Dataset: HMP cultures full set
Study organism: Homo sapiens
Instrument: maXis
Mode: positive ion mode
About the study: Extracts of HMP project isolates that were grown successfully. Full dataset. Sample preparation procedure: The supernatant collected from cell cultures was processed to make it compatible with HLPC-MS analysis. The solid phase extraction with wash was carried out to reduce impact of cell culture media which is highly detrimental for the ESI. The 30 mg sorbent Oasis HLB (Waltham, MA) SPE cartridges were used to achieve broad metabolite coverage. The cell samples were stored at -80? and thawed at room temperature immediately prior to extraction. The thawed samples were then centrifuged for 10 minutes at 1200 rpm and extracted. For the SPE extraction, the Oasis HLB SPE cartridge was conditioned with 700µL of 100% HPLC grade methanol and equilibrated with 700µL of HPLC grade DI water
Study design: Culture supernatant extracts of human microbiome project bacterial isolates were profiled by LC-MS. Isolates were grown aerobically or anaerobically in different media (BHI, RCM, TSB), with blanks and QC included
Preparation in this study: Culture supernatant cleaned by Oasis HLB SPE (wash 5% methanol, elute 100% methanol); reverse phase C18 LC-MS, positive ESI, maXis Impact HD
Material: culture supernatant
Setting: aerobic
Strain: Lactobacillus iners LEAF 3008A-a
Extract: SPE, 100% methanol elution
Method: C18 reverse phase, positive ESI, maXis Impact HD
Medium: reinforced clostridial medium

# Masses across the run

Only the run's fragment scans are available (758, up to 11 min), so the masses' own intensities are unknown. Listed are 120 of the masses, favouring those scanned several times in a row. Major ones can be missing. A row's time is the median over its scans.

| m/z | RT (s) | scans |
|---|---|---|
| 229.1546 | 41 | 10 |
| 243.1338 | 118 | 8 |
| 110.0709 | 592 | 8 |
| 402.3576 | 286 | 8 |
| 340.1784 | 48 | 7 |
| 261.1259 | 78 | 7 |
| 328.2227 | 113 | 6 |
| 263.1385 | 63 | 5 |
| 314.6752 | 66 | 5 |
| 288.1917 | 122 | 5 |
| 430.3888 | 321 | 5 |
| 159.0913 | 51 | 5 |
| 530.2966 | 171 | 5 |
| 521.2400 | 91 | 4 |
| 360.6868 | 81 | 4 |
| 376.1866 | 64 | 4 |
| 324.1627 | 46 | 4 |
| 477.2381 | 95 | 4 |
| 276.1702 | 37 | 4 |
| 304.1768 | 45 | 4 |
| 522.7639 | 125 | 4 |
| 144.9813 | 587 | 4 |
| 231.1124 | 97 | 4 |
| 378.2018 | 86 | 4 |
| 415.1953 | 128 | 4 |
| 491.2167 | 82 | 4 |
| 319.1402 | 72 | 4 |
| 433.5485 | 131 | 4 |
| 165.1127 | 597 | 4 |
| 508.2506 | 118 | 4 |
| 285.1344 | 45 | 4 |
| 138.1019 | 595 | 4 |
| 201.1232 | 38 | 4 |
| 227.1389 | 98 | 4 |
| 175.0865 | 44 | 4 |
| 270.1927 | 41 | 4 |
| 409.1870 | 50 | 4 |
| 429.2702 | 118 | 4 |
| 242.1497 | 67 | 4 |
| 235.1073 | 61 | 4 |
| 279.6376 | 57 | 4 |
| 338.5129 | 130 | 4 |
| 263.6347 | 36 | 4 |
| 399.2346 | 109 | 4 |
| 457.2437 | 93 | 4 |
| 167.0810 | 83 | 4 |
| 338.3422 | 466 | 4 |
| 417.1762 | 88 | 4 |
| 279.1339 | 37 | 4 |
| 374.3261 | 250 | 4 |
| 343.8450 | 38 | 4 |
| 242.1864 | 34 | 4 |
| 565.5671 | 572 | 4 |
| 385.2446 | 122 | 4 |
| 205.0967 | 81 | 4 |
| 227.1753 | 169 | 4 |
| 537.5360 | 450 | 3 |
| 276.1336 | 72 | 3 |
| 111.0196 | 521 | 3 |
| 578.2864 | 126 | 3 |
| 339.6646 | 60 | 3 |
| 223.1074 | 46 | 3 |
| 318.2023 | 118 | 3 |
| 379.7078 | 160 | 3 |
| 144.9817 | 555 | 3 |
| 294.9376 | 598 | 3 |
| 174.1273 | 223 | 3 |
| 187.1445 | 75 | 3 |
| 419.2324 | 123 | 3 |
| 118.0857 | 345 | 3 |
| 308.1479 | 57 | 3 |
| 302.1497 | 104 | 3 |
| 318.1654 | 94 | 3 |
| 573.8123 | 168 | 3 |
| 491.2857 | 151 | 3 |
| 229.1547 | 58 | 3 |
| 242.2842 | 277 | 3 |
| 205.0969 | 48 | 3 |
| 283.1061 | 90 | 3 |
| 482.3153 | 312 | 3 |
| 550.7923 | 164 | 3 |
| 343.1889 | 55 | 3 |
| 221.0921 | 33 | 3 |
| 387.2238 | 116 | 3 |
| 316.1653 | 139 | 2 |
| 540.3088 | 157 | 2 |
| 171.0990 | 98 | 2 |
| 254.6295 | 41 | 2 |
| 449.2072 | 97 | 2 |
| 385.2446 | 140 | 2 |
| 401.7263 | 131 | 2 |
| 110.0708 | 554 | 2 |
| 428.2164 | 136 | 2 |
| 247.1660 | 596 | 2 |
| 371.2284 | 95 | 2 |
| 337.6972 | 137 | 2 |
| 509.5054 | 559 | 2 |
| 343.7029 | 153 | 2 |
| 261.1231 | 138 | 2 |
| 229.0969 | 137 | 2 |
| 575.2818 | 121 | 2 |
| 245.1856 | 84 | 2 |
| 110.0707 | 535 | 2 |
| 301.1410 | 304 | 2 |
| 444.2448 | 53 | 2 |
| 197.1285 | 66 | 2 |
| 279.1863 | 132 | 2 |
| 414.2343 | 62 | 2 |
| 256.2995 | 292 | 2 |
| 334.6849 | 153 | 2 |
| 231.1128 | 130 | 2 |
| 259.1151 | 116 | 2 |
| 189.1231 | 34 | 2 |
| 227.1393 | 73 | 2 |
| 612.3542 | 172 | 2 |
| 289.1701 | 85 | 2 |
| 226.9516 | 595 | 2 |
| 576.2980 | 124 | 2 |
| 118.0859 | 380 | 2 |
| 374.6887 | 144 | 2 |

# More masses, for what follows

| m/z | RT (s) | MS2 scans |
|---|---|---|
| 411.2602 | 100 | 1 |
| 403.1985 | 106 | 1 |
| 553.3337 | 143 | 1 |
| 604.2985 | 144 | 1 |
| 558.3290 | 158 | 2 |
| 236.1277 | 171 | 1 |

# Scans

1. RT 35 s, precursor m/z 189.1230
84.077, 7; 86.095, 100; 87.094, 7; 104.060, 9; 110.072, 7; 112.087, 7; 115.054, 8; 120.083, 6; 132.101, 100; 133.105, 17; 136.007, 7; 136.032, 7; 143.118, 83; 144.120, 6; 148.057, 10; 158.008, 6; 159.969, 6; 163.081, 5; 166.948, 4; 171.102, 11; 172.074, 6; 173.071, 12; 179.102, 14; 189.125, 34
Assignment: Likely Gly-Leu, CC(C)CC(NC(=O)CN)C(=O)O or a close isomer (C8H16N2O3, [M+H]+). A better scan would help confirm this.
Assigned peaks:
- 86.095: C5H12N+
- 132.101: C6H14NO2+ (loss of C2H3NO)
- 143.118: C7H15N2O+ (loss of CH2O2)
- 189.125: precursor

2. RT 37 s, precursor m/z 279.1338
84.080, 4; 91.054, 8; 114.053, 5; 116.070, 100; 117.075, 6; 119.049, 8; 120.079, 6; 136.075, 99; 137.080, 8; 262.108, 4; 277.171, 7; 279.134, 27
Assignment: [M+H]+ of tyrosyl-proline (C14H18N2O4); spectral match. C(c1ccc(O)cc1)C(N)C(=O)N1CCCC1C(=O)O.
Assigned peaks:
- 84.080: C5H10N+
- 91.054: C7H7+ benzyl/tropylium
- 116.070: C5H10NO2+ from *N1CCCC1C(=O)O
- 119.049: C8H7O+
- 136.075: C8H10NO+ tyrosine immonium
- 262.108: C14H16NO4+ (loss of NH3)
- 279.134: precursor

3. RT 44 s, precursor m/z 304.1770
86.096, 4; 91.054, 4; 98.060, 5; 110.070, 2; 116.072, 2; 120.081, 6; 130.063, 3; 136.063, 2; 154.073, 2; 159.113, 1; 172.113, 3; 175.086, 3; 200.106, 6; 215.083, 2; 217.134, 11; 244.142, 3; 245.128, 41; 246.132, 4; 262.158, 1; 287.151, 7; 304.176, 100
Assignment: Likely N=C(N)NCCCC1NC(=O)C(Cc2ccccc2)NC1=O or a close isomer (C15H21N5O2, [M+H]+).
Assigned peaks:
- 86.096: C5H12N+
- 91.054: C7H7+
- 98.060: C5H8NO+
- 172.113: C12H14N+
- 175.086: C10H11N2O+
- 200.106: C13H14NO+
- 217.134: C13H17N2O+ (loss of C2H5N3O)
- 244.142: C14H18N3O+ (loss of CH4N2O)
- 245.128: C14H17N2O2+ (loss of CH5N3)
- 287.151: C15H19N4O2+ (loss of NH3)
- 304.176: precursor

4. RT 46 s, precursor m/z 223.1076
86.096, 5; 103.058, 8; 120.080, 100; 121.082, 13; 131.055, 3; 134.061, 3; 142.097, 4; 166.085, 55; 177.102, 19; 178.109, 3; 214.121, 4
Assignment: Level 3: C11H14N2O3 | [M+H]+ | Glycyl-L-phenylalanine or isomer | NCC(=O)NC(Cc1ccccc1)C(=O)O.
Assigned peaks:
- 166.085: C9H12NO2+ (loss of C2H3NO)
- 177.102: C10H13N2O+ (loss of CH2O2)

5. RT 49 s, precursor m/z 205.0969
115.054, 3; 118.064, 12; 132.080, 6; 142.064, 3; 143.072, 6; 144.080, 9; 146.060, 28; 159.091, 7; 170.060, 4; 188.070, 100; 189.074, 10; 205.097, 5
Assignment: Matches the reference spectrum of Tryptophan. Formula C11H12N2O2, ion [M+H]+, structure NC(Cc1c[nH]c2ccccc12)C(=O)O. Alternative with the same formula: O=C(O)CNCc1c[nH]c2ccccc12.
Assigned peaks:
- 115.054: C9H7+ (loss of C2H6N2O2)
- 118.064: C8H8N+ (loss of C3H5NO2)
- 132.080: C9H10N+ (loss of C2H3NO2)
- 142.064: C10H8N+ (loss of CH5NO2)
- 144.080: C10H10N+ (loss of CH3NO2)
- 146.060: C9H8NO+ (loss of C2H5NO)
- 159.091: C10H11N2+ (loss of CH2O2)
- 170.060: C11H8NO+ (loss of H2O + NH3)
- 188.070: C11H10NO2+ (loss of NH3)
- 205.097: precursor

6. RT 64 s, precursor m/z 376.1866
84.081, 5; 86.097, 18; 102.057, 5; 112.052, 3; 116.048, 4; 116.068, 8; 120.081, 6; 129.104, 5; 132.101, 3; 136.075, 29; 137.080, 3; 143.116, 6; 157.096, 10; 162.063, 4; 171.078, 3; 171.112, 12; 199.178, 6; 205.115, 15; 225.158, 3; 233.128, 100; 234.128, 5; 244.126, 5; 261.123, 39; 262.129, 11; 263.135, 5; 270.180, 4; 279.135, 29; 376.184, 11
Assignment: [M+H]+ of C19H25N3O5; a weak lead is Pro-Tyr-Pro, O=C(NC(Cc1ccc(O)cc1)C(=O)N1CCCC1C(=O)O)C1CCCN1 or something close to it.
Assigned peaks:
- 84.081: C5H10N+
- 86.097: C5H12N+
- 136.075: C8H10NO+
- 157.096: C7H13N2O2+
- 171.112: C8H15N2O2+
- 233.128: C13H17N2O2+
- 234.128: C17H16N+
- 261.123: C14H17N2O3+
- 262.129: C14H18N2O3+•
- 376.184: precursor

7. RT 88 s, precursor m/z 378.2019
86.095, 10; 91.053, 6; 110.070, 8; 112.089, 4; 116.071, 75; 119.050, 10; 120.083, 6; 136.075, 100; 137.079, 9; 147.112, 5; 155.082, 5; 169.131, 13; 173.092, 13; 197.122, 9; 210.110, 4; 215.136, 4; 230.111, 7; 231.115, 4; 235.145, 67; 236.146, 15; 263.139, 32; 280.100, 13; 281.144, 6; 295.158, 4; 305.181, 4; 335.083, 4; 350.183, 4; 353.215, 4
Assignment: [M+H]+ of C19H27N3O5; a weak lead is Tyr-Val-Pro, CC(C)C(NC(=O)C(N)Cc1ccc(O)cc1)C(=O)N1CCCC1C(=O)O or something close to it.
Assigned peaks:
- 86.095: C5H12N+
- 91.053: C7H7+
- 110.070: C5H8N3+
- 116.071: C5H10NO2+
- 136.075: C8H10NO+
- 147.112: C6H15N2O2+
- 155.082: C7H11N2O2+
- 173.092: C7H13N2O3+
- 231.115: C18H15+
- 235.145: C13H19N2O2+
- 263.139: C14H19N2O3+

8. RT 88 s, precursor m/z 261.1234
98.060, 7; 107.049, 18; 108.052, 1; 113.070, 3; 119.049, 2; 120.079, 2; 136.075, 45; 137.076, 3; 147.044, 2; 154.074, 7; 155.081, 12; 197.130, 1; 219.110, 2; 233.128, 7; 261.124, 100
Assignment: Level 3: C14H16N2O3 | [M+H]+ | cyclo(tyrosyl-prolyl) or isomer | O=C1C(Cc2ccc(O)cc2)N=C(O)C2CCCN12.
Assigned peaks:
- 98.060: C5H8NO+
- 107.049: C7H7O+
- 113.070: C5H9N2O+
- 119.049: C8H7O+
- 136.075: C8H10NO+
- 147.044: C9H7O2+
- 154.074: C7H10N2O2+•
- 155.081: C7H11N2O2+
- 233.128: C13H17N2O2+ (loss of CO)
- 261.124: precursor

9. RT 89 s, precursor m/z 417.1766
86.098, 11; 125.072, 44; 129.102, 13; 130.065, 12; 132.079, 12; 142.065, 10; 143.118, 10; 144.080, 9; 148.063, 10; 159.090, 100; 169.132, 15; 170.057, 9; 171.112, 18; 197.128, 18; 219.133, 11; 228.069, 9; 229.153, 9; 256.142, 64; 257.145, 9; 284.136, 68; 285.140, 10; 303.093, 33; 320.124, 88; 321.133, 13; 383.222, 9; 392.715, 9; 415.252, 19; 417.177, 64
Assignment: Likely O=C(O)CC(NC(=O)C(Cc1c[nH]c2ccccc12)NC(=O)C1CCCN1)C(=O)O or a close isomer (C20H24N4O6, [M+H]+).
Assigned peaks:
- 129.102: C6H13N2O+
- 130.065: C9H8N+
- 132.079: C9H10N+
- 142.065: C10H8N+
- 143.118: C7H15N2O+
- 144.080: C10H10N+
- 159.090: C10H11N2+
- 169.132: C9H17N2O+
- 171.112: C8H15N2O2+
- 197.128: C10H17N2O2+
- 219.133: C9H19N2O4+
- 256.142: C15H18N3O+
- 320.124: C15H18N3O5+ (loss of C5H7NO)
- 417.177: precursor

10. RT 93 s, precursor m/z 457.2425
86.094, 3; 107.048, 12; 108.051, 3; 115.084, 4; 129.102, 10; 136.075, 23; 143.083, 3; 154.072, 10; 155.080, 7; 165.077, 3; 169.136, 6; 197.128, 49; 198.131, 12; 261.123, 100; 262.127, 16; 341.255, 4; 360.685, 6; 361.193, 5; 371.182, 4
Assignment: [M+H]+ of C24H32N4O5; a weak lead is Mabetailiamide, CC(C)C1NC(=O)C2CCCN2C(=O)C(Cc2ccc(O)cc2)NC(=O)C2CCCN2C1=O or something close to it. Class: Carboxylic acids and derivatives.
Assigned peaks:
- 107.048: C7H7O+
- 129.102: C6H13N2O+
- 136.075: C8H10NO+
- 154.072: C4H12NO5+
- 155.080: C7H11N2O2+
- 197.128: C10H17N2O2+
- 261.123: C14H17N2O3+
- 371.182: C22H27O5+ (loss of C2H6N4)

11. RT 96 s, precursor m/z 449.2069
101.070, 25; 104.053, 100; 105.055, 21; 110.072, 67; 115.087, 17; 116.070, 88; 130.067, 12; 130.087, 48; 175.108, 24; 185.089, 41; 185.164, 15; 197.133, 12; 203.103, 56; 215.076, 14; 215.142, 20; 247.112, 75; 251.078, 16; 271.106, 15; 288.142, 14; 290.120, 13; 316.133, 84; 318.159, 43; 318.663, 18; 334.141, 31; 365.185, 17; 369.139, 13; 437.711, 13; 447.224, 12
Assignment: [M+H]+ of C18H32N4O7S; a weak lead is CSCCC(NC(=O)C(NC(=O)C(N)C(C)O)C(C)O)C(=O)N1CCCC1C(=O)O or something close to it.
Assigned peaks:
- 101.070: C4H9N2O+
- 104.053: C4H10NS+
- 110.072: C5H8N3+
- 115.087: C5H11N2O+
- 116.070: C5H10NO2+
- 130.067: C6H12NS+
- 175.108: C7H15N2O3+
- 185.164: C10H21N2O+
- 197.133: C15H17+
- 203.103: C8H15N2O4+
- 215.142: C15H19O+
- 247.112: C10H19N2O3S+
- 290.120: C16H20NO2S+
- 334.141: C13H24N3O5S+
- 365.185: C14H29N4O5S+ (loss of C4H4O2)

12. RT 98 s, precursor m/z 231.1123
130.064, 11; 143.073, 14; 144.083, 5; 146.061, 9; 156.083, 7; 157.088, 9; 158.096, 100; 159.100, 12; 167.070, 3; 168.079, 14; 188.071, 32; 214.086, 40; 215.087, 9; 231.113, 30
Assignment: [M+H]+ of Tetrahydroharman-3-carboxylic acid (C13H14N2O2); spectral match. CC1NC(C(=O)O)Cc2c1[nH]c1ccccc21.
Assigned peaks:
- 130.064: C9H8N+ indolylmethyl (quinolinium)
- 143.073: C10H9N+•
- 146.061: C9H8NO+ (loss of C4H7NO)
- 158.096: C11H12N+ (loss of C2H3NO2)
- 188.071: C11H10NO2+ (loss of C2H5N)
- 214.086: C13H12NO2+ (loss of NH3)
- 231.113: precursor

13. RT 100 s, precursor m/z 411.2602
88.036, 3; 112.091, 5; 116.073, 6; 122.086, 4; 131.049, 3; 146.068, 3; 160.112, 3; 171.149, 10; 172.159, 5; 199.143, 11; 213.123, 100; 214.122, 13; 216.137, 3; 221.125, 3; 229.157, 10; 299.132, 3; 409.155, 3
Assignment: Likely CC(C)C(N)C(=O)NC(C(=O)N1CCCC1C(=O)N1CCCC1C(=O)O)C(C)C or a close isomer (C20H34N4O5, [M+H]+). Class: Polypeptides.
Assigned peaks:
- 171.149: C9H19N2O+
- 199.143: C10H19N2O2+
- 213.123: C10H17N2O3+
- 214.122: C14H16NO+
- 229.157: C16H21O+

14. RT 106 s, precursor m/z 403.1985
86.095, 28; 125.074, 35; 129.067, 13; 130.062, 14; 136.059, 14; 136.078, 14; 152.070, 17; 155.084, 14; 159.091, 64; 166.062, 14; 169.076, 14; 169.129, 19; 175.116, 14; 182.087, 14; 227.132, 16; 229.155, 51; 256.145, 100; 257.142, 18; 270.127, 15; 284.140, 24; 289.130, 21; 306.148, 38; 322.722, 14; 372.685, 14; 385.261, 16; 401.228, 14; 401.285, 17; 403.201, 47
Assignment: [M+H]+ of C20H26N4O5; a weak lead is CC(O)C(NC(=O)C(Cc1c[nH]c2ccccc12)NC(=O)C1CCCN1)C(=O)O or something close to it. Class: Carboxylic acids and derivatives. A better scan would help confirm this.
Assigned peaks:
- 86.095: C5H12N+
- 136.059: C4H10NO4+
- 152.070: C8H10NO2+
- 159.091: C10H11N2+
- 169.076: C11H9N2+
- 229.155: C11H21N2O3+
- 257.142: C16H19NO2+•

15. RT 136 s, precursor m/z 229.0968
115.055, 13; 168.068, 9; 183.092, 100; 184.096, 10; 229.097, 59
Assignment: Likely CC1=NC(C(=O)O)Cc2c1[nH]c1ccccc21 (C13H12N2O2, [M+H]+).
Assigned peaks:
- 115.055: C9H7+
- 183.092: C12H11N2+ (loss of CH2O2)
- 229.097: precursor
Ranked candidates for C13H12N2O2 [M+H]+:
- CC1=NC(C(=O)O)Cc2c1[nH]c1ccccc21, p=0.72
- not listed, p=0.28

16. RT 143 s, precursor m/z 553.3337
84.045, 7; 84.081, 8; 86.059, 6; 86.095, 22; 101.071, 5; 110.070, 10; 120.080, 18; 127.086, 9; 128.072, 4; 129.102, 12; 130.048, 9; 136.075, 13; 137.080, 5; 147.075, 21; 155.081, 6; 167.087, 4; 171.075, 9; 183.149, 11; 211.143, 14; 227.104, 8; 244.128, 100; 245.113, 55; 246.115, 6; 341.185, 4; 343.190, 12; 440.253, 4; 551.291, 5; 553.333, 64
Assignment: [M+H]+ of C26H44N6O7; a weak lead is CC(C)CC(N)C(=O)N1CCCC1C(=O)NC(C(=O)N1CCCC1C(=O)NC(CCC(N)=O)C(=O)O)C(C)C or something close to it.
Assigned peaks:
- 84.045: C4H6NO+
- 84.081: C5H10N+
- 86.095: C5H12N+
- 101.071: C4H9N2O+
- 110.070: C5H8N3+
- 127.086: C6H11N2O+
- 129.102: C6H13N2O+
- 136.075: C8H10NO+
- 147.075: C5H11N2O3+
- 155.081: C7H11N2O2+
- 183.149: C10H19N2O+
- 211.143: C11H19N2O2+
- 244.128: C10H18N3O4+
- 440.253: C25H34N3O4+
- 553.333: precursor

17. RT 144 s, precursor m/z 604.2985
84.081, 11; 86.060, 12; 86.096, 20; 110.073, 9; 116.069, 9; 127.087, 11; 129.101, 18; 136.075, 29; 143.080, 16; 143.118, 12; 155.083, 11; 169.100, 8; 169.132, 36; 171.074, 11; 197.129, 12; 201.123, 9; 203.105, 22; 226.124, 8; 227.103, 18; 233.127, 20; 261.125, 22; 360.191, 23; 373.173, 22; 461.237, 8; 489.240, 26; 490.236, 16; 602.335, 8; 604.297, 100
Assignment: [M+H]+ of C29H41N5O9; a weak lead is beta-casochemotide-1, CC(C)C(NC(=O)C1CCCN1C(=O)C(N)Cc1ccc(O)cc1)C(=O)NC(CCC(=O)O)C(=O)N1CCCC1C(=O)O or something close to it. Class: Polypeptides.
Assigned peaks:
- 84.081: C5H10N+
- 86.060: C4H8NO+
- 86.096: C5H12N+
- 127.087: C6H11N2O+
- 129.101: C6H13N2O+
- 136.075: C8H10NO+
- 143.080: C6H11N2O2+
- 143.118: C7H15N2O+
- 169.100: C13H13+
- 169.132: C9H17N2O+
- 171.074: C5H9N5O2+•
- 197.129: C10H17N2O2+
- 201.123: C9H17N2O3+
- 226.124: C15H16NO+
- 227.103: C10H15N2O4+
- 233.127: C13H17N2O2+
- 360.191: C19H26N3O4+
- 461.237: C23H33N4O6+
- 489.240: C20H35N5O9+•
- 490.236: C28H32N3O5+
- 604.297: precursor

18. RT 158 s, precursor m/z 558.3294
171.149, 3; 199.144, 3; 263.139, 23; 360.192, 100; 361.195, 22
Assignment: Likely CC(C)C(N)C(=O)NC(C(=O)N1CCCC1C(=O)N1CCCC1C(=O)NC(Cc1ccccc1)C(=O)O)C(C)C or a close isomer (C29H43N5O6, [M+H]+).
Assigned peaks:
- 263.139: C14H19N2O3+
- 360.192: C19H26N3O4+

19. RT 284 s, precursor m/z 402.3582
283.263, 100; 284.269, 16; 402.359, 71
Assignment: Likely 2-hexadecanoyloxyethyl-bis(2-hydroxyethyl)-methylazanium, CCCCCCCCCCCCCCCC(=O)OCC[N+](C)(CCO)CCO or a close isomer (C23H48NO4, [M]+).
Assigned peaks:
- 283.263: C18H35O2+
- 402.359: precursor

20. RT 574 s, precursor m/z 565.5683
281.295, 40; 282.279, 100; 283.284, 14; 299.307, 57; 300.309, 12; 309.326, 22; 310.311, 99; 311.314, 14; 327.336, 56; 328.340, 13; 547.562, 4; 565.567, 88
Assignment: Likely N-[2-(hexadecanoylamino)ethyl]octadecanamide, CCCCCCCCCCCCCCCCCC(=O)NCCNC(=O)CCCCCCCCCCCCCCC or a close isomer (C36H72N2O2, [M+H]+).
Assigned peaks:
- 281.295: C18H37N2+
- 282.279: C18H36NO+
- 299.307: C18H39N2O+
- 309.326: C20H41N2+
- 310.311: C20H40NO+
- 327.336: C20H43N2O+
- 565.567: precursor

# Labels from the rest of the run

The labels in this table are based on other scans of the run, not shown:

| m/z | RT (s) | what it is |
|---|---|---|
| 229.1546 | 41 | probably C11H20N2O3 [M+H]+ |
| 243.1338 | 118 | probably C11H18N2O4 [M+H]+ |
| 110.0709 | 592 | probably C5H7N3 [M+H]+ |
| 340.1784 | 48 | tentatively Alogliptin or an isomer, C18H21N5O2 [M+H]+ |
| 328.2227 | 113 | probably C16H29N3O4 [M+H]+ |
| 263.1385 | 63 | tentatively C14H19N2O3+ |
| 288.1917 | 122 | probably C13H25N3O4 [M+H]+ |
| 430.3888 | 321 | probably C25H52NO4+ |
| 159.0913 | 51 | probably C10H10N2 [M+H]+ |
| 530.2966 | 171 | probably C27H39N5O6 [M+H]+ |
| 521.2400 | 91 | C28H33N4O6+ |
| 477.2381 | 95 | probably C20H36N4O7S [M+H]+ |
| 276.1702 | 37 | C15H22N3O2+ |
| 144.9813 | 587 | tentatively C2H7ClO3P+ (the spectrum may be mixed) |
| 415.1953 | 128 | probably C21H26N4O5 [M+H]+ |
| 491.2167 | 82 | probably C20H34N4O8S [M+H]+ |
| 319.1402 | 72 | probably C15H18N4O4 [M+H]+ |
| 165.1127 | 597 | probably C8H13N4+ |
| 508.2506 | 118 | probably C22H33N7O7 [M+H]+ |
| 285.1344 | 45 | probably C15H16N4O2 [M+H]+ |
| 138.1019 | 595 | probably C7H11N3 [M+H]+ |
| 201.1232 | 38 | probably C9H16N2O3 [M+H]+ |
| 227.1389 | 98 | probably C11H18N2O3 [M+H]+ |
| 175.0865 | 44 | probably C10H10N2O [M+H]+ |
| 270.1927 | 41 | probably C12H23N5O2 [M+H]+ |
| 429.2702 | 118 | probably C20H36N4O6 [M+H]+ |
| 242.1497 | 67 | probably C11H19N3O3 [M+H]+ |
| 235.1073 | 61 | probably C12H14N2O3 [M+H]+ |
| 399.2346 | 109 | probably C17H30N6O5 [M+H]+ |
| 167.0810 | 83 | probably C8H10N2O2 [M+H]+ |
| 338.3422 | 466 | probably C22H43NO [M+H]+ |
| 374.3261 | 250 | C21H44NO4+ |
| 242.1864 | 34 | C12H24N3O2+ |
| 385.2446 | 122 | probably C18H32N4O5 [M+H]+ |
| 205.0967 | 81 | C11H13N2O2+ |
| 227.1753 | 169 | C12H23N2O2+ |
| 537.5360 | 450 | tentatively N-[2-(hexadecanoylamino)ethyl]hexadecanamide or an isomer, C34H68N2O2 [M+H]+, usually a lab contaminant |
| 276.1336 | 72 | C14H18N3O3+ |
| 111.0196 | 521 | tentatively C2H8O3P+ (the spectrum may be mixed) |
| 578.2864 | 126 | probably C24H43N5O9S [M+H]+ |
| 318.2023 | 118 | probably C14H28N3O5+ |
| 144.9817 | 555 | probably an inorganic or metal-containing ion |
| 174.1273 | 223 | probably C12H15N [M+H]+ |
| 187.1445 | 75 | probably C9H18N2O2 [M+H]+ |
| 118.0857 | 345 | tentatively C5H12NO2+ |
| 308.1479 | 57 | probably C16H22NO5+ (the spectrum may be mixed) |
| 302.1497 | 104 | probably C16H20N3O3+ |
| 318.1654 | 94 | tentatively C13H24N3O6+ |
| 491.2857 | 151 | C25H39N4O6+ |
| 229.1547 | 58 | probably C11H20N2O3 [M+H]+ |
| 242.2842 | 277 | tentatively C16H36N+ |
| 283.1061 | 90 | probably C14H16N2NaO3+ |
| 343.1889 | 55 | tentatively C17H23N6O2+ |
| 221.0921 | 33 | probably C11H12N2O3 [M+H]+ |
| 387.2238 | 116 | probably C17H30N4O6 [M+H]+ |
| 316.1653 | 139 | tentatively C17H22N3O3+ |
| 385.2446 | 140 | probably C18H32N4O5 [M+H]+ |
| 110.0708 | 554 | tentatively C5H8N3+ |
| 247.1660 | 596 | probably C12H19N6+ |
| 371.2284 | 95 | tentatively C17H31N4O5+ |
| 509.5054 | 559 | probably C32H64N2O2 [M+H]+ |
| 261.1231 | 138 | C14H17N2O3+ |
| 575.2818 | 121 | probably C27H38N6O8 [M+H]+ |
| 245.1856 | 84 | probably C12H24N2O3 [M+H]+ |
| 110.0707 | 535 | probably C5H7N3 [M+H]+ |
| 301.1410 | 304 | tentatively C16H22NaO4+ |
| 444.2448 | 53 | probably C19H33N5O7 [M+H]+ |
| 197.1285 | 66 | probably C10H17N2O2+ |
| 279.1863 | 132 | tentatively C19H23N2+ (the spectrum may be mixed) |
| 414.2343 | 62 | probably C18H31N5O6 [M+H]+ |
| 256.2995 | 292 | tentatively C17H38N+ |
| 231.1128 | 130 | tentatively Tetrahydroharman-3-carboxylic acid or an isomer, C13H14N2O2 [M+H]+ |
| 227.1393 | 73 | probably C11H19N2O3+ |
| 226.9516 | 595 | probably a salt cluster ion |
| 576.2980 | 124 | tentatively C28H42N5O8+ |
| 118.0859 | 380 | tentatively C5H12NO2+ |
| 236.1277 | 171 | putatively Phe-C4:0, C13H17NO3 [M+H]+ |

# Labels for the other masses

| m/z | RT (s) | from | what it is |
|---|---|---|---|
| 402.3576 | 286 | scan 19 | likely 2-hexadecanoyloxyethyl-bis(2-hydroxyethyl)-methylazanium or an isomer, C23H48NO4 [M]+, usually a lab contaminant |
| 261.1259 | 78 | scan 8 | tentatively cyclo(tyrosyl-prolyl) or an isomer, C14H16N2O3 [M+H]+ |
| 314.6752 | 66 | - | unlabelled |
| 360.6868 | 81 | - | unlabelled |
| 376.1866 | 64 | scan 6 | tentatively Pro-Tyr-Pro or an isomer, C19H25N3O5 [M+H]+ |
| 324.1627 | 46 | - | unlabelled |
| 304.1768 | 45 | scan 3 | likely N=C(N)NCCCC1NC(=O)C(Cc2ccccc2)NC1=O or an isomer, C15H21N5O2 [M+H]+ |
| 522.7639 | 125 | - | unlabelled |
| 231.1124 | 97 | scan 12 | putatively Tetrahydroharman-3-carboxylic acid, C13H14N2O2 [M+H]+ |
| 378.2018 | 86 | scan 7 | tentatively Tyr-Val-Pro or an isomer, C19H27N3O5 [M+H]+ |
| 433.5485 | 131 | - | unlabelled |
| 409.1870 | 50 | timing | probably [2M+H]+ of the molecule that gives 205.0969 (putatively Tryptophan or an isomer) |
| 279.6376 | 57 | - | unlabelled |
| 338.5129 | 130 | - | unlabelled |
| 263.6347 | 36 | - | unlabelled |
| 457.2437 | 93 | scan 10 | tentatively Mabetailiamide or an isomer, C24H32N4O5 [M+H]+ |
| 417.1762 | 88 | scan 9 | likely O=C(O)CC(NC(=O)C(Cc1c[nH]c2ccccc12)NC(=O)C1CCCN1)C(=O)O or an isomer, C20H24N4O6 [M+H]+ |
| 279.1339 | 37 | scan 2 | putatively tyrosyl-proline, C14H18N2O4 [M+H]+ |
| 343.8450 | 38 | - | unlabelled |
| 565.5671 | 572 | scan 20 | likely N-[2-(hexadecanoylamino)ethyl]octadecanamide or an isomer, C36H72N2O2 [M+H]+, usually a lab contaminant |
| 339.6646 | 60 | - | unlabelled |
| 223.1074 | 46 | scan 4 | tentatively Glycyl-L-phenylalanine or an isomer, C11H14N2O3 [M+H]+ |
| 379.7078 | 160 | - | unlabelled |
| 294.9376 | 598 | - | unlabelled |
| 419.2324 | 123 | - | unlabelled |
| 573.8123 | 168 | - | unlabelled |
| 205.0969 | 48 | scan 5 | putatively Tryptophan or an isomer, C11H12N2O2 [M+H]+ |
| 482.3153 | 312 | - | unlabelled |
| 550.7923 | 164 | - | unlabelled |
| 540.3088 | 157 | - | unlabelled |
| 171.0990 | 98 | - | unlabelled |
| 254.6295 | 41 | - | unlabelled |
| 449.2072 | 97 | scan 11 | tentatively CSCCC(NC(=O)C(NC(=O)C(N)C(C)O)C(C)O)C(=O)N1CCCC1C(=O)O or an isomer, C18H32N4O7S [M+H]+ |
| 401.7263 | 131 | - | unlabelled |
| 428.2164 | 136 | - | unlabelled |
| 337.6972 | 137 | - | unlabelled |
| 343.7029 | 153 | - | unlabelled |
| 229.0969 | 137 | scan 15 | likely CC1=NC(C(=O)O)Cc2c1[nH]c1ccccc21, C13H12N2O2 [M+H]+ |
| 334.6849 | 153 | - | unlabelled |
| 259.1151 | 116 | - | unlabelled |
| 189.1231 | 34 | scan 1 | likely Gly-Leu or an isomer, C8H16N2O3 [M+H]+ |
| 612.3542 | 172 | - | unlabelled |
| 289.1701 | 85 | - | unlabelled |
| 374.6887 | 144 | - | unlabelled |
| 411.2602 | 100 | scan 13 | likely CC(C)C(N)C(=O)NC(C(=O)N1CCCC1C(=O)N1CCCC1C(=O)O)C(C)C or an isomer, C20H34N4O5 [M+H]+ |
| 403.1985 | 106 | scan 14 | tentatively CC(O)C(NC(=O)C(Cc1c[nH]c2ccccc12)NC(=O)C1CCCN1)C(=O)O or an isomer, C20H26N4O5 [M+H]+ |
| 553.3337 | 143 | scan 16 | tentatively CC(C)CC(N)C(=O)N1CCCC1C(=O)NC(C(=O)N1CCCC1C(=O)NC(CCC(N)=O)C(=O)O)C(C)C or an isomer, C26H44N6O7 [M+H]+ |
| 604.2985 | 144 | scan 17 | tentatively beta-casochemotide-1 or an isomer, C29H41N5O9 [M+H]+ |
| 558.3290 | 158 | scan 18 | likely CC(C)C(N)C(=O)NC(C(=O)N1CCCC1C(=O)N1CCCC1C(=O)NC(Cc1ccccc1)C(=O)O)C(C)C or an isomer, C29H43N5O6 [M+H]+ |

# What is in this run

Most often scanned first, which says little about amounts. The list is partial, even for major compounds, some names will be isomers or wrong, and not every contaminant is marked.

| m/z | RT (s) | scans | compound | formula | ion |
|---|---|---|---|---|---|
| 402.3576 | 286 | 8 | likely 2-hexadecanoyloxyethyl-bis(2-hydroxyethyl)-methylazanium or an isomer, usually a lab contaminant | C23H48NO4 | [M]+ |
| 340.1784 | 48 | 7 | tentatively Alogliptin or an isomer | C18H21N5O2 | [M+H]+ |
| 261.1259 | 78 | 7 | tentatively cyclo(tyrosyl-prolyl) or an isomer | C14H16N2O3 | [M+H]+ |
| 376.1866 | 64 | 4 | tentatively Pro-Tyr-Pro or an isomer | C19H25N3O5 | [M+H]+ |
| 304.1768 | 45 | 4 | likely N=C(N)NCCCC1NC(=O)C(Cc2ccccc2)NC1=O or an isomer | C15H21N5O2 | [M+H]+ |
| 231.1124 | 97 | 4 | putatively Tetrahydroharman-3-carboxylic acid | C13H14N2O2 | [M+H]+ |
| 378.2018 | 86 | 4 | tentatively Tyr-Val-Pro or an isomer | C19H27N3O5 | [M+H]+ |
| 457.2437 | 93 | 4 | tentatively Mabetailiamide or an isomer | C24H32N4O5 | [M+H]+ |
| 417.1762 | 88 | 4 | likely O=C(O)CC(NC(=O)C(Cc1c[nH]c2ccccc12)NC(=O)C1CCCN1)C(=O)O or an isomer | C20H24N4O6 | [M+H]+ |
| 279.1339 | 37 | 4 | putatively tyrosyl-proline | C14H18N2O4 | [M+H]+ |
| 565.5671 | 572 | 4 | likely N-[2-(hexadecanoylamino)ethyl]octadecanamide or an isomer, usually a lab contaminant | C36H72N2O2 | [M+H]+ |
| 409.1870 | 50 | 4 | putatively Tryptophan or an isomer | C11H12N2O2 | probably [2M+H]+ |
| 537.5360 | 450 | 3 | tentatively N-[2-(hexadecanoylamino)ethyl]hexadecanamide or an isomer, usually a lab contaminant | C34H68N2O2 | [M+H]+ |
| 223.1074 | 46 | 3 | tentatively Glycyl-L-phenylalanine or an isomer | C11H14N2O3 | [M+H]+ |
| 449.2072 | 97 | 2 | tentatively CSCCC(NC(=O)C(NC(=O)C(N)C(C)O)C(C)O)C(=O)N1CCCC1C(=O)O or an isomer | C18H32N4O7S | [M+H]+ |
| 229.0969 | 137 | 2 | likely CC1=NC(C(=O)O)Cc2c1[nH]c1ccccc21 | C13H12N2O2 | [M+H]+ |
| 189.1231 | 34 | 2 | likely Gly-Leu or an isomer | C8H16N2O3 | [M+H]+ |
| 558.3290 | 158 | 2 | likely CC(C)C(N)C(=O)NC(C(=O)N1CCCC1C(=O)N1CCCC1C(=O)NC(Cc1ccccc1)C(=O)O)C(C)C or an isomer | C29H43N5O6 | [M+H]+ |
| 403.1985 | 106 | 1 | tentatively CC(O)C(NC(=O)C(Cc1c[nH]c2ccccc12)NC(=O)C1CCCN1)C(=O)O or an isomer | C20H26N4O5 | [M+H]+ |
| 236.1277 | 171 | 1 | putatively Phe-C4:0 | C13H17NO3 | [M+H]+ |
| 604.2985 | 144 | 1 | tentatively beta-casochemotide-1 or an isomer | C29H41N5O9 | [M+H]+ |
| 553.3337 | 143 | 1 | tentatively CC(C)CC(N)C(=O)N1CCCC1C(=O)NC(C(=O)N1CCCC1C(=O)NC(CCC(N)=O)C(=O)O)C(C)C or an isomer | C26H44N6O7 | [M+H]+ |
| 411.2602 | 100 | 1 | likely CC(C)C(N)C(=O)NC(C(=O)N1CCCC1C(=O)N1CCCC1C(=O)O)C(C)C or an isomer | C20H34N4O5 | [M+H]+ |